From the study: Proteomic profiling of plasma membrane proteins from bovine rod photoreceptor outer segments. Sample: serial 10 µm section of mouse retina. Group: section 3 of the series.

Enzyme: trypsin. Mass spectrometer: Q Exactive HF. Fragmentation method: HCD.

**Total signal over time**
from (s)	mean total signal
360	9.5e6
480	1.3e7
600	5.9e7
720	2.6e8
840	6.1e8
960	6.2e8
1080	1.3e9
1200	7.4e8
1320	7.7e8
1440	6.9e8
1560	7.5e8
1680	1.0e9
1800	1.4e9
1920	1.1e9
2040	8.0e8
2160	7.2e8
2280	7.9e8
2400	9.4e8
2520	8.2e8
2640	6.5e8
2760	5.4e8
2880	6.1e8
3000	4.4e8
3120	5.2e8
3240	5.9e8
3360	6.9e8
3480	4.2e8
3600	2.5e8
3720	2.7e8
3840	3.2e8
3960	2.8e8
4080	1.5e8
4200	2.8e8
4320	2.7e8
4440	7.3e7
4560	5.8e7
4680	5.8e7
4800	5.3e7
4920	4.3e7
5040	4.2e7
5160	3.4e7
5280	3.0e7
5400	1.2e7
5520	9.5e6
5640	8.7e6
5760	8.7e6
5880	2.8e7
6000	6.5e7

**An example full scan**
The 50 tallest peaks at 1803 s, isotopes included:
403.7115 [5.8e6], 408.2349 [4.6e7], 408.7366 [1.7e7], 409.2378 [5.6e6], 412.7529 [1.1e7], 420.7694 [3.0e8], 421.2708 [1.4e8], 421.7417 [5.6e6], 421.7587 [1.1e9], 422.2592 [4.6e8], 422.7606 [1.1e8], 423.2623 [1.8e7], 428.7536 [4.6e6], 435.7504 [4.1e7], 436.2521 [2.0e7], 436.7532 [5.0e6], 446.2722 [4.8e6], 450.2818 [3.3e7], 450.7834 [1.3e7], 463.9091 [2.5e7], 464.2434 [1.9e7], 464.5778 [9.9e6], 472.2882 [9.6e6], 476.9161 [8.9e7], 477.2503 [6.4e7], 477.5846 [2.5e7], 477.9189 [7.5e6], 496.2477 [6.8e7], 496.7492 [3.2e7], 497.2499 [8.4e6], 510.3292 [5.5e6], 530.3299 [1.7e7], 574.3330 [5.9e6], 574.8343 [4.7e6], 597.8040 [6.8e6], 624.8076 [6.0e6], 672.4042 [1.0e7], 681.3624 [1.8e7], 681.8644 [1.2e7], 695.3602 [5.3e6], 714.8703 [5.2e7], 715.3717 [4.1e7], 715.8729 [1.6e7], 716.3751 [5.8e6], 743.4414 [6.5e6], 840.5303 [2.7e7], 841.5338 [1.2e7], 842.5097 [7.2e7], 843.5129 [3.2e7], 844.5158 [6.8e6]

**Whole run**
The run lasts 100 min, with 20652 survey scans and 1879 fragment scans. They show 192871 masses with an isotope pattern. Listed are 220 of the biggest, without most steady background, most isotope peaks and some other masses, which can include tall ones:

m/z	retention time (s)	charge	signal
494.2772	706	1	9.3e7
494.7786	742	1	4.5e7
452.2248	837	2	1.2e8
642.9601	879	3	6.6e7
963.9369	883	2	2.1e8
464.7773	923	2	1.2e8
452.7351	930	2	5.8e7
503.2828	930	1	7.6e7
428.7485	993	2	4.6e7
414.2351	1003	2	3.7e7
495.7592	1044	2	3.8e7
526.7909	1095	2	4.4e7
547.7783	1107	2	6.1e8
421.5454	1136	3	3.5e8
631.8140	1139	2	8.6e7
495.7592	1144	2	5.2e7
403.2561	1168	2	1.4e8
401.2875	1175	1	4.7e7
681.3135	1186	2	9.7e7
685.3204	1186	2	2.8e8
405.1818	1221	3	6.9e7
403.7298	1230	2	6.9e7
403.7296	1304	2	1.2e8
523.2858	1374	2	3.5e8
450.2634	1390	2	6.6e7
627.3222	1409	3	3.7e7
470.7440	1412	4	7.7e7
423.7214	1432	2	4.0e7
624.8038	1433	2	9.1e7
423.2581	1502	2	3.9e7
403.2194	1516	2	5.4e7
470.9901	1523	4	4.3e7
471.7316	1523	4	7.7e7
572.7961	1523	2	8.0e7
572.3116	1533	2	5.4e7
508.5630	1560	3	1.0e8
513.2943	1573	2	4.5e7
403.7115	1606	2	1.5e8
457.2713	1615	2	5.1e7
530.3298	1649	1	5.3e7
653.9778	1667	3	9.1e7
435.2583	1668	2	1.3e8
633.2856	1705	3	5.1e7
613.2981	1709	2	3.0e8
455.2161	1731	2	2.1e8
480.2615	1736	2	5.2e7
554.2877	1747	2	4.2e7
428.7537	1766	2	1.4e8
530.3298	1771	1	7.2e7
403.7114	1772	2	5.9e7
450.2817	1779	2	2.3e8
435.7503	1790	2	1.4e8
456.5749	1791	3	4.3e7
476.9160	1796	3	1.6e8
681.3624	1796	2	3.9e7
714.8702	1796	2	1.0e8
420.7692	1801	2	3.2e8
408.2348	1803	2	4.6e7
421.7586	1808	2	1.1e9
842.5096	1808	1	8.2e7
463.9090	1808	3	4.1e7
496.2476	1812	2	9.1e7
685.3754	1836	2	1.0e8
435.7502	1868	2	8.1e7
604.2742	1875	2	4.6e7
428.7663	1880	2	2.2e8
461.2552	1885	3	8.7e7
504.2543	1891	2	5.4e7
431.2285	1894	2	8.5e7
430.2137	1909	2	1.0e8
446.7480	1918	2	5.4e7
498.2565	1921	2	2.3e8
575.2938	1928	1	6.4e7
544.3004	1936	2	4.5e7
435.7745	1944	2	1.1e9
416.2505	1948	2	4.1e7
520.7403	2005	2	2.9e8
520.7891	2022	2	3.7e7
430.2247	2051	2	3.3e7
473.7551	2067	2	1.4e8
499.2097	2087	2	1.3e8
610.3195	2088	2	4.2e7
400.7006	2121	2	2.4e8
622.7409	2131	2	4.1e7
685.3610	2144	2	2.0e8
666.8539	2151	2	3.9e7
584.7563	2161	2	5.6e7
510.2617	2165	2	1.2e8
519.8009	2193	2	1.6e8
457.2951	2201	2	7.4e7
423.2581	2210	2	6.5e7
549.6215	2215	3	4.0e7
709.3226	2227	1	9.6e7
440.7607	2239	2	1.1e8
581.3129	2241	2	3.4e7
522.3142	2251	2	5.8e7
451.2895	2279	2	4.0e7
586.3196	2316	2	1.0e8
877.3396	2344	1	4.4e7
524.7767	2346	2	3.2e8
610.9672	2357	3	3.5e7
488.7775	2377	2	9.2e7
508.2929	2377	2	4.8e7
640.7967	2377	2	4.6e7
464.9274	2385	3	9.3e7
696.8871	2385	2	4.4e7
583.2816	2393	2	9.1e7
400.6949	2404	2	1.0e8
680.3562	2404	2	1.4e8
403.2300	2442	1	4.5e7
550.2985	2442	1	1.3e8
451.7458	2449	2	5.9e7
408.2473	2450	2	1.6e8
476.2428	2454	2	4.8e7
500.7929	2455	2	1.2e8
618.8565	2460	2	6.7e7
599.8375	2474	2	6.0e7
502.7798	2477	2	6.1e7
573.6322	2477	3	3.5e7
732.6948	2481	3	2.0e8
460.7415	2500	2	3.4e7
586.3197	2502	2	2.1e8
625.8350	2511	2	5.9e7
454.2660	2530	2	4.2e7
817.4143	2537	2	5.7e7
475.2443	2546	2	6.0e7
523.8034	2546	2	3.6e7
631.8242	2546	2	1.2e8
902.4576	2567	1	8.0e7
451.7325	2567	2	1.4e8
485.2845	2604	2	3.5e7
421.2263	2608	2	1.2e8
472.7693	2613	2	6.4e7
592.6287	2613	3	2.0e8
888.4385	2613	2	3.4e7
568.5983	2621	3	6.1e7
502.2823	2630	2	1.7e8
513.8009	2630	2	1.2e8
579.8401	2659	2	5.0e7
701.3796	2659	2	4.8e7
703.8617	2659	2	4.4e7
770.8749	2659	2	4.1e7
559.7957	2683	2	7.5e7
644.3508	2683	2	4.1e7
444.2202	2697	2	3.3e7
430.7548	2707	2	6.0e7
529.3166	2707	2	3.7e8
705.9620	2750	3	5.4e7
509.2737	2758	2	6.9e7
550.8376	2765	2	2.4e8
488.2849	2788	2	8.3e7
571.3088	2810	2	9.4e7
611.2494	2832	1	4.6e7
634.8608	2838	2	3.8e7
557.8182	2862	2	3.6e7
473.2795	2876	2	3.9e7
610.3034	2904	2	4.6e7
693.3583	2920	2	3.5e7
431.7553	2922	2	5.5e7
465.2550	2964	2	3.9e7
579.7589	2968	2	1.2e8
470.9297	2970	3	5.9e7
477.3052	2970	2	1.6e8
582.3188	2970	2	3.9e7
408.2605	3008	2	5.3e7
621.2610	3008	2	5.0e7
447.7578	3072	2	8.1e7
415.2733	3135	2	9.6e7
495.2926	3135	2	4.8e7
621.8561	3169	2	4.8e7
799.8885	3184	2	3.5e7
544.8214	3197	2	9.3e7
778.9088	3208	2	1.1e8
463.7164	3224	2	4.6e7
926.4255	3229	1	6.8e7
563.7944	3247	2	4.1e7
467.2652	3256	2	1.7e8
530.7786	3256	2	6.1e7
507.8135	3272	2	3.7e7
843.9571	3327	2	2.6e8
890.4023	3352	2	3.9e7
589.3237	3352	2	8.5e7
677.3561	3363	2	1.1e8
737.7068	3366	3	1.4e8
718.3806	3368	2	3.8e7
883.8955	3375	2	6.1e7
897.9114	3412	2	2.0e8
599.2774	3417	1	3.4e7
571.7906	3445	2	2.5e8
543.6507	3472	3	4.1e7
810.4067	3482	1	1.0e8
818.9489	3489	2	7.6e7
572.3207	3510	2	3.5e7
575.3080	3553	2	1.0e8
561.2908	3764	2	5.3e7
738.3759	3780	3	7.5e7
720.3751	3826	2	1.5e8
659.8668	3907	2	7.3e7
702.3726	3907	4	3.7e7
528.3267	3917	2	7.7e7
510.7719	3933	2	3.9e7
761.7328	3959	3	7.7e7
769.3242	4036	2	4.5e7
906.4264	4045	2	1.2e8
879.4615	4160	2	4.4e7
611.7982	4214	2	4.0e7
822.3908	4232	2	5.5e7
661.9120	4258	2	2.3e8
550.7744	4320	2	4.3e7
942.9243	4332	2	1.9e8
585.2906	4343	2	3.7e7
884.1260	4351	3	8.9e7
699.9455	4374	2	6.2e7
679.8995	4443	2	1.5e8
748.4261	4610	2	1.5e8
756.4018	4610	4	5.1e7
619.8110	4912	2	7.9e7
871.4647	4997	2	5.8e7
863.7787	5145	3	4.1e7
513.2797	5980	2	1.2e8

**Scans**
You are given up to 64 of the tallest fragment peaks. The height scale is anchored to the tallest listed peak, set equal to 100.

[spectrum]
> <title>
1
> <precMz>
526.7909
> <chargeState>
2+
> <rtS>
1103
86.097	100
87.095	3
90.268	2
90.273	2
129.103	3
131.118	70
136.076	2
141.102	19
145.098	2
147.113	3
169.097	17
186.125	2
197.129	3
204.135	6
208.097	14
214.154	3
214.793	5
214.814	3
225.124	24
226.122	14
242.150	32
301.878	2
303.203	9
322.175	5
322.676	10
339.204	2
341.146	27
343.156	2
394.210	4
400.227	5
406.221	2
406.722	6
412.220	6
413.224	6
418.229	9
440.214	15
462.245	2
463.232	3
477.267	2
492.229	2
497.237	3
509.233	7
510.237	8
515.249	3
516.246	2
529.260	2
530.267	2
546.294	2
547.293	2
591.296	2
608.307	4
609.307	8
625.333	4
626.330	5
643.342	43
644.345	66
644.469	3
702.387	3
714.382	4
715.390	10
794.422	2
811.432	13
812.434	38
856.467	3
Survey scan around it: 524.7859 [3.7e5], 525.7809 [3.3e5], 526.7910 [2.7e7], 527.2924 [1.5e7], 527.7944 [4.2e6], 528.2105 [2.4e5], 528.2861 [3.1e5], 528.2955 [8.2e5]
Best candidate: LQPAPQDVGK
Chance of being right: 99%
From: S-arrestin (Sag, P20443)
Interpreted peaks: 86.10: imm. L/I, 643.34: y6, 242.15: b2, 341.15: internal PQD, 225.12: b2-NH3, 440.21: internal PQDV, 811.43: y8, 303.20: y3, 418.23: y4, 509.23: internal PAPQD, 204.14: y2, 322.18: y6(2+), 714.38: y7, 608.31: internal PAPQDV, 394.21: internal QPAP, 625.33: y6-H2O, 129.10: y1-H2O, 214.15: a2, 147.11: y1, 497.24: internal PQDVG, 186.13: y2-H2O, 406.22: y8(2+), 339.20: b3, 546.29: y5, 529.26: y5-NH3

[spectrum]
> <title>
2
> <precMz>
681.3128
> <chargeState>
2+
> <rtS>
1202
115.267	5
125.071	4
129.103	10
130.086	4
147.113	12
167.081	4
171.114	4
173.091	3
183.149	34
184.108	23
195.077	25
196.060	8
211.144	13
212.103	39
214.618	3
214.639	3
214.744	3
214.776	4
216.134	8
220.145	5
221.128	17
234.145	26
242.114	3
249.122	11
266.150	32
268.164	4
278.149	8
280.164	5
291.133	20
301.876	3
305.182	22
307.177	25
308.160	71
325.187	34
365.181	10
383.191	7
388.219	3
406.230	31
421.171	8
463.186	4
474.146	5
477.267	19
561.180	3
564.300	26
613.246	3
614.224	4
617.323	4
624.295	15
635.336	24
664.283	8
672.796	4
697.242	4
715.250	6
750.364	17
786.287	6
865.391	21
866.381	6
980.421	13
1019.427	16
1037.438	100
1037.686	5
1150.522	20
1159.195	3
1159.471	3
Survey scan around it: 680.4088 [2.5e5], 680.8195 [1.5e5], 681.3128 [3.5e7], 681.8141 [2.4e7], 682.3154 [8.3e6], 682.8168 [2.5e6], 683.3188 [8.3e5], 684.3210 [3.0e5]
Best candidate: NPLGDDDASATASK
Chance of being right: 99%
From: Rhodopsin (Rho, P15409)
Interpreted peaks: 1037.44: y11, 308.16: b3-NH3, 212.10: b2, 183.15: internal PL-CO, 325.19: b3, 406.23: y4, 234.15: y2, 564.30: y6, 195.08: b2-NH3, 307.18: b3-H2O, 635.34: y7, 184.11: a2, 305.18: y3, 865.39: y9, 1150.52: y12, 477.27: y5, 750.36: y8, 1019.43: y11-H2O, 624.30: y13(2+), 980.42: y10, 211.14: internal PL, 147.11: y1, 129.10: y1-H2O, 365.18: b4-NH3, 216.13: y2-H2O, 383.19: internal PLGD, 171.11: internal LG, 617.32: y7-H2O, 130.09: y1-NH3, 268.16: internal PLG, 672.80: p-NH3(2+), 613.25: internal PLGDDD, 173.09: internal AT, 388.22: y4-H2O

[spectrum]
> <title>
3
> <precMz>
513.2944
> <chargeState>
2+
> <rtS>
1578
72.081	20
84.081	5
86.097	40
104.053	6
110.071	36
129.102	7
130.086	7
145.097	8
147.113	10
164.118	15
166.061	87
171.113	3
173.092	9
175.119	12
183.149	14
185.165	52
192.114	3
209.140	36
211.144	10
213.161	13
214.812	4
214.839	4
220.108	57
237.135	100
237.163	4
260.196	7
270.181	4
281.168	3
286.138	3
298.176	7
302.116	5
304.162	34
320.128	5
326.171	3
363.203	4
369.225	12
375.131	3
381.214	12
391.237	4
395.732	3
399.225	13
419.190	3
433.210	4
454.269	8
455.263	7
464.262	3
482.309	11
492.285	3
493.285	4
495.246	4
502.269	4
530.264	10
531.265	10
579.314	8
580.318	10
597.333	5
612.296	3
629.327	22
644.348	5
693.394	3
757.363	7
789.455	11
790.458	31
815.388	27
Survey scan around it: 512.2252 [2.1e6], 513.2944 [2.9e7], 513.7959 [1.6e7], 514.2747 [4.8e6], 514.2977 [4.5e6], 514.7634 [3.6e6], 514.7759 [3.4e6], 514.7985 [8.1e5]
Best candidate: VHPISTMIK
Chance of being right: 99%
From: L-lactate dehydrogenase A chain (Ldha, P06151)
Interpreted peaks: 237.14: b2, 86.10: imm. L/I, 209.14: a2, 110.07: imm. H, 72.08: imm. V, 399.23: internal PIST, 789.46: y7, 147.11: y1, 530.26: internal PISTM, 579.31: y5, 129.10: y1-H2O, 298.18: internal PIS, 260.20: y2, 130.09: y1-NH3, 104.05: imm. M, 302.12: internal STM-H2O, 84.08: imm. K-NH3, 320.13: internal STM, 391.24: y3, 433.21: internal ISTM, 492.29: y4

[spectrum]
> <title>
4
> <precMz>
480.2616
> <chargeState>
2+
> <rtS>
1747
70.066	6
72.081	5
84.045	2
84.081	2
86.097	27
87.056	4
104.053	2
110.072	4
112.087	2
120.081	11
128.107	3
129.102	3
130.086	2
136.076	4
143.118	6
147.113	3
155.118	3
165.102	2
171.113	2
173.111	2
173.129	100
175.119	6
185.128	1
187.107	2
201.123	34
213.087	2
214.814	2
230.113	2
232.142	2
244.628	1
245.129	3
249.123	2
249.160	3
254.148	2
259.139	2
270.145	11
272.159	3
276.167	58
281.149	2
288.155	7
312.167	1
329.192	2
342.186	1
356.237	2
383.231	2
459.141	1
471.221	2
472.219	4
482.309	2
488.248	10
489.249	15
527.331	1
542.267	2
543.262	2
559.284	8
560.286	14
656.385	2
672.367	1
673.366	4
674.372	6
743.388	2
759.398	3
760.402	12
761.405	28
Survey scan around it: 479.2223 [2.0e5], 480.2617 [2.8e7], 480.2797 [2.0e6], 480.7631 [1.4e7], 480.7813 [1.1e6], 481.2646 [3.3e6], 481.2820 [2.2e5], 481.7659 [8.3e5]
Best candidate: SLSTPPTTR
Chance of being right: 45%
Alternatives: none of these 55%
From: Exonuclease 1 (EXO1, E1BF15, Bos taurus), if the peptide is right
Interpreted peaks: 173.13: a2, 276.17: y2, 201.12: b2, 86.10: imm. L/I, 270.15: b3-H2O, 288.16: b3, 175.12: y1, 70.07: imm. P, 759.40: y7, 112.09: imm. R-NH3, 259.14: y2-NH3, 672.37: y6

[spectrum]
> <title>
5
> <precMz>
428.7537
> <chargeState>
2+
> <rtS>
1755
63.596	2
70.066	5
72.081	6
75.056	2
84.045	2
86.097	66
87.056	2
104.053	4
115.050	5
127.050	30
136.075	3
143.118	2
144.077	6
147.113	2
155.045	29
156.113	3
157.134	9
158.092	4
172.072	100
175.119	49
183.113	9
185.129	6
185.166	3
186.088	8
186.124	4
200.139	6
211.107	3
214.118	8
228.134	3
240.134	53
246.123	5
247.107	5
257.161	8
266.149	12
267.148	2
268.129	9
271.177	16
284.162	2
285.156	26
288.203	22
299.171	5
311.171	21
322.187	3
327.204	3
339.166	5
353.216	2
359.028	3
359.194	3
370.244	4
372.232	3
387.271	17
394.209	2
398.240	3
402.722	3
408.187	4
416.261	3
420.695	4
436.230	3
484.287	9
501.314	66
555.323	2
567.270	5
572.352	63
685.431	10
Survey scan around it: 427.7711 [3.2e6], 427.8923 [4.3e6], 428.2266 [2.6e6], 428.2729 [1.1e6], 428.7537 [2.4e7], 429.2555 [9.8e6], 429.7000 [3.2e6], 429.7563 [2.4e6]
Best candidate: GNLANVIR
Chance of being right: 99%
From: ADP/ATP translocase 2 (Slc25a5, P51881) (or a close relative)
Interpreted peaks: 172.07: b2, 86.10: imm. L/I, 501.31: y4, 572.35: y5, 175.12: y1, 155.05: b2-NH3, 285.16: b3, 288.20: y2, 387.27: y3, 271.18: y2-NH3, 685.43: y6, 157.13: internal LA-CO, 484.29: y4-NH3, 268.13: b3-NH3, 186.09: internal AN, 214.12: internal NV, 257.16: a3, 72.08: imm. V, 185.13: internal LA, 144.08: a2, 200.14: internal NL-CO, 339.17: b4-NH3, 299.17: internal NLA, 158.09: y1-NH3, 186.12: internal NV-CO, 370.24: y3-NH3, 398.24: internal LANV, 327.20: internal NVI, 228.13: internal NL, 87.06: imm. N, 267.15: b3-H2O, 555.32: y5-NH3

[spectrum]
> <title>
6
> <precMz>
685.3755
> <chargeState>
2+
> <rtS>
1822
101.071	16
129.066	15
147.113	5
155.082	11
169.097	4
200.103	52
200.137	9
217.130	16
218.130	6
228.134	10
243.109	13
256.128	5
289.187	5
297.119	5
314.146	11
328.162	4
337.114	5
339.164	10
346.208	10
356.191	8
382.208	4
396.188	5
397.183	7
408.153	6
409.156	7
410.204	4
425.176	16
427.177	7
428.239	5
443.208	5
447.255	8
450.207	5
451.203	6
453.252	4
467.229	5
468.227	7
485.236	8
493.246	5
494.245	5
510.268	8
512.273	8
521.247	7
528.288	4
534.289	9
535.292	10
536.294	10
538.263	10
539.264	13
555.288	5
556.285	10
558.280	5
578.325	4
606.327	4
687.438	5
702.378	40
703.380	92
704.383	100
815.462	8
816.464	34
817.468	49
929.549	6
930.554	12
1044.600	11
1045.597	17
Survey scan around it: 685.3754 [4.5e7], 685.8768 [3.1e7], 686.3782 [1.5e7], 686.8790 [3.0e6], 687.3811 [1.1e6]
Best candidate: GAAQNIIPASTGAAK
Chance of being right: 99%
From: Glyceraldehyde-3-phosphate dehydrogenase (Gapdh, P16858)
Interpreted peaks: 200.10: b3, 702.38: y8, 101.07: a2, 425.18: b5-NH3, 129.07: b2, 314.15: internal AQN, 538.26: b6-NH3, 346.21: y4, 534.29: y6, 815.46: y9, 447.26: y5, 356.19: internal QNI, 485.24: internal PASTGA, 256.13: internal PAS, 555.29: b6, 289.19: y3, 147.11: y1, 328.16: b4

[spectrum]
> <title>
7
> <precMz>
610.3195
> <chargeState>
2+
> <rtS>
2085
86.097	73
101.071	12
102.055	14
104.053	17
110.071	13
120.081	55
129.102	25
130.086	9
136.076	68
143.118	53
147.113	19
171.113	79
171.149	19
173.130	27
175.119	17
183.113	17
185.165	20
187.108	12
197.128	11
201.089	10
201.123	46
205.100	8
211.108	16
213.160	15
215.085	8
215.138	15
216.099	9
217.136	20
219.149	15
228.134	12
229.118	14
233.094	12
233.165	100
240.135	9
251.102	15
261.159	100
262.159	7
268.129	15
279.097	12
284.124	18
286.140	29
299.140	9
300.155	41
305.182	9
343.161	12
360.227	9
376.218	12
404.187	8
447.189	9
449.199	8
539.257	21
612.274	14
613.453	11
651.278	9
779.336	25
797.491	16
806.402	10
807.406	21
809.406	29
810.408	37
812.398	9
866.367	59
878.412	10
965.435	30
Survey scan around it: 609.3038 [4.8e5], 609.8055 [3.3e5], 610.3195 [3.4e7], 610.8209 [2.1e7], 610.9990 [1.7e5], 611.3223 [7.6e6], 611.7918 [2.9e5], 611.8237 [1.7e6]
Best candidate: VAEIPFNSTNK
Chance of being right: 95%
From: Sodium/potassium-transporting ATPase subunit alpha-3 (Atp1a3, Q6PIC6) (or a close relative)
Interpreted peaks: 261.16: y2, 171.11: b2, 86.10: imm. L/I, 120.08: imm. F, 143.12: a2, 300.16: b3, 129.10: y1-H2O, 807.41: y7, 147.11: y1, 102.06: imm. E, 130.09: y1-NH3

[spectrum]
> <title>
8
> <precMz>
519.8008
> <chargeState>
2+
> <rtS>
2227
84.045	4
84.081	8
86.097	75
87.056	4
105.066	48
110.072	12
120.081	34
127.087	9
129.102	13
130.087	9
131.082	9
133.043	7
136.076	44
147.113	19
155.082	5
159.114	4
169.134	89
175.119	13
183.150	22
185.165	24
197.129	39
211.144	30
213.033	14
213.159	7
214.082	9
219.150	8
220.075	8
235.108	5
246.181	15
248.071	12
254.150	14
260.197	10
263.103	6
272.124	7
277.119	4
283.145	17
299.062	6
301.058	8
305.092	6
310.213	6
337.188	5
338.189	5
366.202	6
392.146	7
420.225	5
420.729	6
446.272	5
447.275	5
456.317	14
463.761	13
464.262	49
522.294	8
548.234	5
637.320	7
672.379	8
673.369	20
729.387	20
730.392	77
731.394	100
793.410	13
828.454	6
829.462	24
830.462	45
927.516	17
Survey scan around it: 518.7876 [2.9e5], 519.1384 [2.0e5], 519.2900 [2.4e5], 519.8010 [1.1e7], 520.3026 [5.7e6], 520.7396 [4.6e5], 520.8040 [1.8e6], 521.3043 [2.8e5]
Best candidate: IPVGPETLGR
Chance of being right: 98%
From: ATP synthase F(1) complex catalytic subunit beta, mitochondrial (Atp5f1b, P56480)
Interpreted peaks: 86.10: imm. L/I, 211.14: b2, 183.15: a2, 729.39: y7, 175.12: y1, 828.45: y8, 310.21: b3, 446.27: y4, 84.05: imm. E-H2O

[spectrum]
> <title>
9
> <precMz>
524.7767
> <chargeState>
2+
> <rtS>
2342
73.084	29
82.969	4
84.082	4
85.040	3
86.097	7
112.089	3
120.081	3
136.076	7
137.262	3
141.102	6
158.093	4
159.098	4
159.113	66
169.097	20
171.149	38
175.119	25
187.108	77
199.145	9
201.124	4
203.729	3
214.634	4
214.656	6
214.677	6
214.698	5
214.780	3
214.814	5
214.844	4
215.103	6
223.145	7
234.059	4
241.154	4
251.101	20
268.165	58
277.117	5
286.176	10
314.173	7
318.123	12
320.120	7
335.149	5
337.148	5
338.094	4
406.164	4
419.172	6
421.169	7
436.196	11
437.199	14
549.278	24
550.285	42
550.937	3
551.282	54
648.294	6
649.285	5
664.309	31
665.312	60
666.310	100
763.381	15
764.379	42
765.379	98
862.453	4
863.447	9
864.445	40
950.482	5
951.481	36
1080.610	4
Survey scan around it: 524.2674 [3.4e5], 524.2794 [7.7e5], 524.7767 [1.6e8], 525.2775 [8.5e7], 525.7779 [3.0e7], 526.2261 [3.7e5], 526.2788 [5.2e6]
Best candidate: SVVKM(+15.99)PESR
Chance of being right: 85%
Alternatives: none of these 15%
From: Protein STPG3 (Stpg3, A2RSX4)
Interpreted peaks: 187.11: b2, 159.11: a2, 268.17: b3-H2O, 175.12: y1, 169.10: b2-H2O, 763.38: y6, 286.18: b3, 862.45: y7, 158.09: y1-NH3, 84.08: imm. K-NH3, 112.09: imm. R-NH3

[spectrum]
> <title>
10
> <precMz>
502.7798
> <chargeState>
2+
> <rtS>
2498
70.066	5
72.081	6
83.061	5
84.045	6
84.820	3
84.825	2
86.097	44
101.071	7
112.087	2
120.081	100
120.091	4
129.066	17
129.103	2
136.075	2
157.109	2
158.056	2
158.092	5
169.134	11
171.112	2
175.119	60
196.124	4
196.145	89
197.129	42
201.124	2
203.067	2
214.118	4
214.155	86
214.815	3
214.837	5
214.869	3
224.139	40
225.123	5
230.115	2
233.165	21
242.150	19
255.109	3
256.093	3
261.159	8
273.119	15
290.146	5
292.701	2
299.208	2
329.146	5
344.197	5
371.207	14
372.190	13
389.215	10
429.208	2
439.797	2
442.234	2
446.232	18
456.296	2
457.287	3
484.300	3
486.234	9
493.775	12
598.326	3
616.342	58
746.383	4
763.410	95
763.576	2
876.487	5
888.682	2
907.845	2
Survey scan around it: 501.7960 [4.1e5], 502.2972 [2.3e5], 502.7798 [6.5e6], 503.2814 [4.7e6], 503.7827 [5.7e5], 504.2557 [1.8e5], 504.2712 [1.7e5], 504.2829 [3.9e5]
Best candidate: QIFLGGVDR
Chance of being right: 99%
From: ADP/ATP translocase 1 (Slc25a4, P48962)
Interpreted peaks: 120.08: imm. F, 763.41: y7, 214.16: a2, 175.12: y1, 616.34: b6, 86.10: imm. L/I, 224.14: b2-H2O, 233.17: internal IF-CO, 242.15: b2, 446.23: y4, 273.12: y2-NH3, 371.21: b3-H2O, 372.19: b3-NH3, 493.78: p-H2O(2+), 389.22: b3, 486.23: y5-NH3, 261.16: internal IF, 101.07: a1, 84.05: imm. Q-NH3, 72.08: imm. V, 158.09: y1-NH3, 290.15: y2, 329.15: internal GGVD, 876.49: y8, 225.12: b2-NH3, 214.12: internal GGV, 746.38: y7-NH3, 484.30: b4-H2O, 598.33: b6-H2O, 429.21: y4-NH3, 171.11: internal LG, 112.09: imm. R-NH3, 157.11: y1-H2O

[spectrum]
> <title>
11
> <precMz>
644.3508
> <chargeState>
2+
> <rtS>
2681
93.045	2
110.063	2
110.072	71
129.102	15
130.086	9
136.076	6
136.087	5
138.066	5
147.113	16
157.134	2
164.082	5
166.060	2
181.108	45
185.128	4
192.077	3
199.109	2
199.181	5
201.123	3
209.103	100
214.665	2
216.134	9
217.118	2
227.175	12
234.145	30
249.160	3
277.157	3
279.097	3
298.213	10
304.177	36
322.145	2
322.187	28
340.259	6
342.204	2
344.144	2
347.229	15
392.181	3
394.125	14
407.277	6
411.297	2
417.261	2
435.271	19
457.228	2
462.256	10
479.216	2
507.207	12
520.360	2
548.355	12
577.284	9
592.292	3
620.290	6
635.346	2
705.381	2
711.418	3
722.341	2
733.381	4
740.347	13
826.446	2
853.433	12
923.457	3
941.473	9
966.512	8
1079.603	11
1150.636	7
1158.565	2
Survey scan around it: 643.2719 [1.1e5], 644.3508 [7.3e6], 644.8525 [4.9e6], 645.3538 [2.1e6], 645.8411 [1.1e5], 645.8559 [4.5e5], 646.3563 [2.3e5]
Best candidate: HALIIYDDLSK
Chance of being right: 99%
From: ATP synthase F(1) complex subunit alpha, mitochondrial (Atp5f1a, Q03265)
Interpreted peaks: 209.10: b2, 110.07: imm. H, 181.11: a2, 304.18: b3-H2O, 234.15: y2, 322.19: b3, 435.27: b4, 147.11: y1, 129.10: y1-H2O, 347.23: y3, 394.13: internal YDD, 740.35: y6, 227.18: internal LI, 507.21: internal IYDD, 853.43: y7, 548.36: b5, 1079.60: y9, 298.21: internal ALI, 462.26: y4, 577.28: y5, 130.09: y1-NH3, 941.47: b8, 216.13: y2-H2O, 966.51: y8, 1150.64: y10, 136.08: imm. Y, 407.28: a4, 340.26: internal LII, 199.18: internal LI-CO, 185.13: internal AL, 279.10: internal YD, 711.42: b6, 392.18: internal IYD, 249.16: internal IY-CO, 277.16: internal IY, 201.12: internal LS, 923.46: b8-H2O, 344.14: internal DDL, 411.30: internal ALII, 520.36: a5, 826.45: b7, 635.35: p-H2O(2+), 417.26: b4-H2O, 722.34: y6-H2O, 157.13: internal AL-CO, 217.12: y2-NH3

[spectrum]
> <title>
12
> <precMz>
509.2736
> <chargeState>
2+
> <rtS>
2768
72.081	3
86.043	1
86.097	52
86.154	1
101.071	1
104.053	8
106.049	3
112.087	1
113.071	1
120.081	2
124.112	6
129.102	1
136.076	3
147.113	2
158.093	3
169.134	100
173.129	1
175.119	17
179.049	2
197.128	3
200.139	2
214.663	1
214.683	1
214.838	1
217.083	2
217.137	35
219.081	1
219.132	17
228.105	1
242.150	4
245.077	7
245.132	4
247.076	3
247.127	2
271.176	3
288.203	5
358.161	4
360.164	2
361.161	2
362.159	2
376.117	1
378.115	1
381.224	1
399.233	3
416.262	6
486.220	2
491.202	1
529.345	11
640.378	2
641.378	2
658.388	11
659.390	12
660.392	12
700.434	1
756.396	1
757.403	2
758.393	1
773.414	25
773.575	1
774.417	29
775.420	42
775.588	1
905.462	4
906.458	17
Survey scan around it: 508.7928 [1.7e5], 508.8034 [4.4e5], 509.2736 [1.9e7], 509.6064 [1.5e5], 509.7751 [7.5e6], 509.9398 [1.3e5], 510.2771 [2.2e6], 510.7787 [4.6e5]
Best candidate: LMDELQLR
Chance of being right: 99%
From: Rod outer segment membrane protein 1 (Rom1, P32958)
Interpreted peaks: 86.10: imm. L/I, 217.14: a2, 773.41: y6, 175.12: y1, 658.39: y5, 529.35: y4, 104.05: imm. M, 416.26: y3, 288.20: y2, 245.13: b2, 358.16: internal DEL, 271.18: y2-NH3, 158.09: y1-NH3, 399.23: y3-NH3, 640.38: y5-H2O, 486.22: internal DELQ, 756.40: y6-NH3, 376.12: internal MDE, 101.07: imm. Q, 112.09: imm. R-NH3

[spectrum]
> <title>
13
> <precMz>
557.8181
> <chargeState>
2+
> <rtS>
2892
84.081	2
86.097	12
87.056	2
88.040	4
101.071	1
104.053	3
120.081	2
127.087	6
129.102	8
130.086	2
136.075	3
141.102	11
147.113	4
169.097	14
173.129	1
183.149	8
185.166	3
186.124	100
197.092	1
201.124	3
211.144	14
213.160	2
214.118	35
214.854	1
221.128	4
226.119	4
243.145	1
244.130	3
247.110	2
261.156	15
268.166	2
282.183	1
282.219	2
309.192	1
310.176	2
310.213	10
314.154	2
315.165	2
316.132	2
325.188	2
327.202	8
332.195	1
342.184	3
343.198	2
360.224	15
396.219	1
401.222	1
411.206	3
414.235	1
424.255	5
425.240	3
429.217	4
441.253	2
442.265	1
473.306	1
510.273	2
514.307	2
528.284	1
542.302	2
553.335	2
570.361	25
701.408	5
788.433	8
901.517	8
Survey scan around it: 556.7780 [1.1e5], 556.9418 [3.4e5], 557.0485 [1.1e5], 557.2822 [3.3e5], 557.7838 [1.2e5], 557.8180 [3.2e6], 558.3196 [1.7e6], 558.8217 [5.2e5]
Best candidate: NVLSMPIVNK
Chance of being right: 99%
From: Rod cGMP-specific 3',5'-cyclic phosphodiesterase subunit beta (Pde6b, P23440) (or a close relative)
Interpreted peaks: 186.12: a2, 214.12: b2, 570.36: y5, 261.16: y2, 360.22: y3, 211.14: internal PI, 86.10: imm. L/I, 310.21: internal PIV, 183.15: internal PI-CO, 788.43: y7, 327.20: b3, 129.10: y1-H2O, 901.52: y8, 424.26: internal PIVN, 701.41: y6, 429.22: internal LSMP, 147.11: y1, 104.05: imm. M, 244.13: y2-NH3, 342.18: internal MPI, 201.12: internal LS, 185.17: internal VL-CO, 343.20: y3-NH3, 553.34: y5-NH3, 130.09: y1-NH3, 316.13: internal SMP, 310.18: b3-NH3, 87.06: a1, 84.08: imm. K-NH3, 213.16: internal VL, 441.25: internal MPIV, 243.15: y2-H2O, 309.19: b3-H2O, 473.31: y4, 414.24: b4, 197.09: b2-NH3, 173.13: internal LS-CO

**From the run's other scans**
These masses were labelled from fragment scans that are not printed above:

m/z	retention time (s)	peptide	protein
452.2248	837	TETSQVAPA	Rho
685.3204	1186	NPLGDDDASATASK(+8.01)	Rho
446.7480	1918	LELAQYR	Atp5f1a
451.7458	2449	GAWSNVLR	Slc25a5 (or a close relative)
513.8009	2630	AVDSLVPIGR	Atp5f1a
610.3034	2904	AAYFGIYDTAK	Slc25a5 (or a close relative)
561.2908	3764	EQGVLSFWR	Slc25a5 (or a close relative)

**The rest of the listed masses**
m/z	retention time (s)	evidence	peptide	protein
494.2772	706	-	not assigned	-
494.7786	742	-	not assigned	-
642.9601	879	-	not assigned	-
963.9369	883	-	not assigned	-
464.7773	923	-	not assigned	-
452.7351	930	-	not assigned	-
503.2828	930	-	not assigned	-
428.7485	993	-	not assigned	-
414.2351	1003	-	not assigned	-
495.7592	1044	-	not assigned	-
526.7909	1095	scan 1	LQPAPQDVGK	Sag
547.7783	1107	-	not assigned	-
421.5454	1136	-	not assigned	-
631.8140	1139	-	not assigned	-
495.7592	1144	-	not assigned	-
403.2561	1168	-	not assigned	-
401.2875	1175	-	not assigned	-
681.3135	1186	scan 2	NPLGDDDASATASK	Rho
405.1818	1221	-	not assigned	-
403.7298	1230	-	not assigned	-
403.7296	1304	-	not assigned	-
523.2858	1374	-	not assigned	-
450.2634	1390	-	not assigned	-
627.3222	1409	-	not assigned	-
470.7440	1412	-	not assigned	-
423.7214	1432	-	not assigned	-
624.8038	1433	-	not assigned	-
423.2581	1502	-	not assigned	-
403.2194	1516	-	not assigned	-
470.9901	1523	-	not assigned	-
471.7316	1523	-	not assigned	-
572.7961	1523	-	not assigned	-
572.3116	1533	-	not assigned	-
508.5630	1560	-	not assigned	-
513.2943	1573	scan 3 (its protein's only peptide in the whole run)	VHPISTMIK	Ldha (rests on one peptide)
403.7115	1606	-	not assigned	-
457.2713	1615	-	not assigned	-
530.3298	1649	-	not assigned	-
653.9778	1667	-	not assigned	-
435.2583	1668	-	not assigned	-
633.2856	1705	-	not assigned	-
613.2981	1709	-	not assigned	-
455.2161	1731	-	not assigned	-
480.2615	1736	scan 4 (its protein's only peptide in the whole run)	SLSTPPTTR (only a guess)	EXO1, if the peptide is right (rests on one peptide)
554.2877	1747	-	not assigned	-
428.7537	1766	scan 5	GNLANVIR	Slc25a5 (or a close relative)
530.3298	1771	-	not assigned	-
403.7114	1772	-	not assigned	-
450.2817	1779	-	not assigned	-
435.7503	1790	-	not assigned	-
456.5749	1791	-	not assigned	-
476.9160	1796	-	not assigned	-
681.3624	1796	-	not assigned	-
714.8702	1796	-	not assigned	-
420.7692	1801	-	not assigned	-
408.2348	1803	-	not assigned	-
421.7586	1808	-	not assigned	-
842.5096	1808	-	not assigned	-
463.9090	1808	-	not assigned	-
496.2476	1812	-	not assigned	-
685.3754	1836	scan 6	GAAQNIIPASTGAAK	Gapdh
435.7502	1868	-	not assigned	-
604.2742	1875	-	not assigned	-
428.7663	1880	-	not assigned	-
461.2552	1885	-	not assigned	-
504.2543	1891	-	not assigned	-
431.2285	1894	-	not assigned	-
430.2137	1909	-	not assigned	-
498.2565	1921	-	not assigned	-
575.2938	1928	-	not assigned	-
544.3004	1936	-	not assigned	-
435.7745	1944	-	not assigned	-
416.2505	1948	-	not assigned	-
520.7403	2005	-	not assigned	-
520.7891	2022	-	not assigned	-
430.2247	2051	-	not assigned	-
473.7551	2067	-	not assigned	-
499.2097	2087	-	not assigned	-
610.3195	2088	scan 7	VAEIPFNSTNK	Atp1a3 (or a close relative)
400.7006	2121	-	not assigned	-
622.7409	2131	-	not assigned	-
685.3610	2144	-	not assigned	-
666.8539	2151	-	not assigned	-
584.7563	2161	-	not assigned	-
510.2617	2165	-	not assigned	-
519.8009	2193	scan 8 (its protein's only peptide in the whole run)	IPVGPETLGR	Atp5f1b (rests on one peptide)
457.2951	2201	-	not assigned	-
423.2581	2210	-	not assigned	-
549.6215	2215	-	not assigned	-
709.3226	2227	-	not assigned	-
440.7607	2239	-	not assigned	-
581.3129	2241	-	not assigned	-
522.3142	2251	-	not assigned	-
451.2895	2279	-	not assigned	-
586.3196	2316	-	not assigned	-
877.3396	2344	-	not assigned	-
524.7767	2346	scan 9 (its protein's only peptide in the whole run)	SVVKM(+15.99)PESR	Stpg3 (rests on one peptide)
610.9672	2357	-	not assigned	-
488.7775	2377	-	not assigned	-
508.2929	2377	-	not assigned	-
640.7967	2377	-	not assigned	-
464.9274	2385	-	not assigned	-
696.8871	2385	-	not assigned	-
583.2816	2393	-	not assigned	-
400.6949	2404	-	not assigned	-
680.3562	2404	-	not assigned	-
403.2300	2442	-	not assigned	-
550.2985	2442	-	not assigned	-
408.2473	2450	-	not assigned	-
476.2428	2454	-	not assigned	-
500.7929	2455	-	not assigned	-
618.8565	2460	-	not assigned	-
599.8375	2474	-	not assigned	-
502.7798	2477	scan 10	QIFLGGVDR	Slc25a4
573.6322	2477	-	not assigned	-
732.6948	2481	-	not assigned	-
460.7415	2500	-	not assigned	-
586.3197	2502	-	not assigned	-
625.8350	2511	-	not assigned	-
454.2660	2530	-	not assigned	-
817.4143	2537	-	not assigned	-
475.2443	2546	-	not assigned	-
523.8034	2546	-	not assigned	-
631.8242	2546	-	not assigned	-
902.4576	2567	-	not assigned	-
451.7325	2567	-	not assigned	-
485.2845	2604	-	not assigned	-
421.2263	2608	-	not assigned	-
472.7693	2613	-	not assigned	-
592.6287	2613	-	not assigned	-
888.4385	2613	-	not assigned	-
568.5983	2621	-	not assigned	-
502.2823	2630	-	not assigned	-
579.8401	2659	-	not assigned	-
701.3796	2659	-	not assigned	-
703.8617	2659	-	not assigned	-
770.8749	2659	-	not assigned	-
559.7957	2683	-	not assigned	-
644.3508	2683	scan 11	HALIIYDDLSK	Atp5f1a
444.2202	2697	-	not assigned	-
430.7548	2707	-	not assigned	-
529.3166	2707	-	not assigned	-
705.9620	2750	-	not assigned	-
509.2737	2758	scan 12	LMDELQLR	Rom1
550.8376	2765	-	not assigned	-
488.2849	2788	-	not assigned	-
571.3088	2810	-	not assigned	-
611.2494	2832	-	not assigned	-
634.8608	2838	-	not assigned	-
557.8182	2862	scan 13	NVLSMPIVNK	Pde6b (or a close relative)
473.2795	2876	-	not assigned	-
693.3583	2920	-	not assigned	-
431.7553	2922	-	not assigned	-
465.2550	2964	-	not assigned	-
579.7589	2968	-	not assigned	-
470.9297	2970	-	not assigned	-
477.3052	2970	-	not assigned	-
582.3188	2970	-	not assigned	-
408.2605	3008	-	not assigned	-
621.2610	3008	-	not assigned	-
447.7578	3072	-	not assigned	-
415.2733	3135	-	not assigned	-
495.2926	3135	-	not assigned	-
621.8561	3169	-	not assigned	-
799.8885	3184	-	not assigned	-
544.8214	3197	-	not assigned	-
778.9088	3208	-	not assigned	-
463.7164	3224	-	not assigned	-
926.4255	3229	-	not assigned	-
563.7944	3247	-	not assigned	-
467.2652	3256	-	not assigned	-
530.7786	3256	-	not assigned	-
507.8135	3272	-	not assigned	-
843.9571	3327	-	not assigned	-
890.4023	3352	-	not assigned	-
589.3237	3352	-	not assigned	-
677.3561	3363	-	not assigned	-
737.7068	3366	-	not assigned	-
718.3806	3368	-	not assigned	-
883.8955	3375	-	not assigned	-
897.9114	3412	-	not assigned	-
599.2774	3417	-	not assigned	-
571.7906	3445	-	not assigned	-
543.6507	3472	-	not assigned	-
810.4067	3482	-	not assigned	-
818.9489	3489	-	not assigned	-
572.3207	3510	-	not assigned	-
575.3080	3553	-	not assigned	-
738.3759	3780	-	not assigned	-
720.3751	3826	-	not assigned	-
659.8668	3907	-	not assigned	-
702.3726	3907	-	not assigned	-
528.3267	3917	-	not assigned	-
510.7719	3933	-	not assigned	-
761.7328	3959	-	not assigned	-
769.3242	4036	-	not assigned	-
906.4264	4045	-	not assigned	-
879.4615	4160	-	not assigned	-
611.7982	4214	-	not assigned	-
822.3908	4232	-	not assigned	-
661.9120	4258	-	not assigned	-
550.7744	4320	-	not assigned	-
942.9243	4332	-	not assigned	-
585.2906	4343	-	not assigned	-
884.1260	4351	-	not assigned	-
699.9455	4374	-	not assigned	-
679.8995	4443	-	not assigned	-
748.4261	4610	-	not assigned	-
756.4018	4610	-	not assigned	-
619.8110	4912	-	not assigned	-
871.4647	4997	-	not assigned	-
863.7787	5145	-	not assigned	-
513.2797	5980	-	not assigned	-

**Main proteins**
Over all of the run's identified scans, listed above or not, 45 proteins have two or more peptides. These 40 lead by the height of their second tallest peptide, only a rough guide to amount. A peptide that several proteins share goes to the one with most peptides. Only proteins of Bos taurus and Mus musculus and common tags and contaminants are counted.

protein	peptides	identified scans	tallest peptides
Rhodopsin (Rho, P15409)	5	101	2.8e8 1.2e8 7.7e6
ADP/ATP translocase 2 (Slc25a5, P51881) (or a close relative)	7	17	1.4e8 9.8e7 5.9e7
ATP synthase F(1) complex subunit alpha, mitochondrial (Atp5f1a, Q03265)	3	17	1.2e8 5.4e7 4.1e7
Pyruvate kinase PKM (Pkm, P52480)	4	11	1.0e8 3.1e7 4.1e6
ADP/ATP translocase 1 (Slc25a4, P48962)	2	13	6.1e7 2.7e7
Sodium/potassium-transporting ATPase subunit alpha-3 (Atp1a3, Q6PIC6)	5	12	4.2e7 2.1e7 3.6e6
Malate dehydrogenase, mitochondrial (Mdh2, P08249)	3	12	2.7e7 1.4e7 8.9e6
Non-selective voltage-gated ion channel VDAC1 (Vdac1, Q60932)	2	3	2.2e7 1.4e7
Rod cGMP-specific 3',5'-cyclic phosphodiesterase subunit beta (Pde6b, P23440)	5	19	3.6e7 1.2e7 4.1e6
ATP synthase F(1) complex subunit gamma, mitochondrial (Atp5f1c, Q91VR2)	2	13	2.0e7 1.2e7
Fructose-bisphosphate aldolase A (Aldoa, P05064)	2	11	2.7e7 1.0e7
Retinal-specific phospholipid-transporting ATPase ABCA4 (Abca4, O35600)	6	27	1.0e7 9.7e6 6.0e6
Heat shock protein HSP 90-alpha (Hsp90aa1, P07901)	3	25	1.7e7 9.6e6 7.7e6
Rootletin (Crocc, Q8CJ40)	4	15	1.0e7 8.0e6 6.2e6
Transmembrane protein 237 (Tmem237, Q3V0J1)	3	20	9.5e6 7.2e6 2.9e6
Hexokinase-2 (Hk2, O08528)	4	7	7.7e6 6.6e6 1.1e6
60 kDa heat shock protein, mitochondrial (Hspd1, P63038)	3	9	7.6e6 6.3e6 4.6e6
Meckelin (Tmem67, Q8BR76)	3	17	7.1e6 5.9e6 3.2e6
Recoverin (Rcvrn, P34057)	2	7	2.7e7 5.8e6
Prominin-1 (Prom1, O54990)	3	14	1.1e7 5.0e6 2.1e6
Isocitrate dehydrogenase [NAD] subunit alpha, mitochondrial (Idh3a, Q9D6R2)	4	5	8.9e6 4.9e6 3.3e6
S-arrestin (Sag, P20443)	2	7	4.4e7 4.6e6
Elongation factor 1-alpha 1 (Eef1a1, P10126)	2	10	4.5e7 4.2e6
Cadherin-related family member 1 (Cdhr1, Q8VHP6)	5	15	1.1e7 3.9e6 3.5e6
NADH dehydrogenase [ubiquinone] flavoprotein 1, mitochondrial (Ndufv1, Q91YT0)	3	5	5.3e6 3.8e6 0
Albumin (ALB, P02769, Bos taurus)	3	4	3.2e6 3.2e6 2.8e5
Vesicle-fusing ATPase (Nsf, P46460)	2	3	4.8e6 2.9e6
GTP-binding nuclear protein Ran (Ran, P62827)	2	3	4.0e6 2.6e6
Guanine nucleotide-binding protein G(I)/G(S)/G(T) subunit beta-2 (Gnb2, P62880) (or a close relative)	3	10	2.4e8 2.4e6 2.4e6
14-3-3 protein beta/alpha (Ywhab, Q9CQV8)	2	8	2.4e6 1.7e6
Stress-induced-phosphoprotein 1 (Stip1, Q60864)	3	4	2.1e6 1.7e6 1.2e6
ATP-dependent 6-phosphofructokinase, platelet type (Pfkp, Q9WUA3)	2	7	2.6e6 1.6e6
Long-chain-fatty-acid--CoA ligase 6 (Acsl6, Q91WC3)	3	6	3.3e6 1.3e6 9.2e5
Aspartate aminotransferase, mitochondrial (Got2, P05202)	2	5	3.5e6 1.3e6
Large ribosomal subunit protein eL13 (Rpl13, P47963)	2	3	1.6e6 9.1e5
cAMP-dependent protein kinase type II-alpha regulatory subunit (Prkar2a, Q8K1M3)	2	4	1.2e6 7.3e5
Small ribosomal subunit protein uS5 (Rps2, P25444)	2	2	4.5e6 6.6e5
BOS complex subunit NOMO1 (Nomo1, Q6GQT9)	2	4	6.3e5 5.8e5
Rod outer segment membrane protein 1 (Rom1, P32958)	2	4	6.9e7 5.0e5
Syntaxin-binding protein 1 (Stxbp1, O08599)	2	2	3.3e6 4.7e5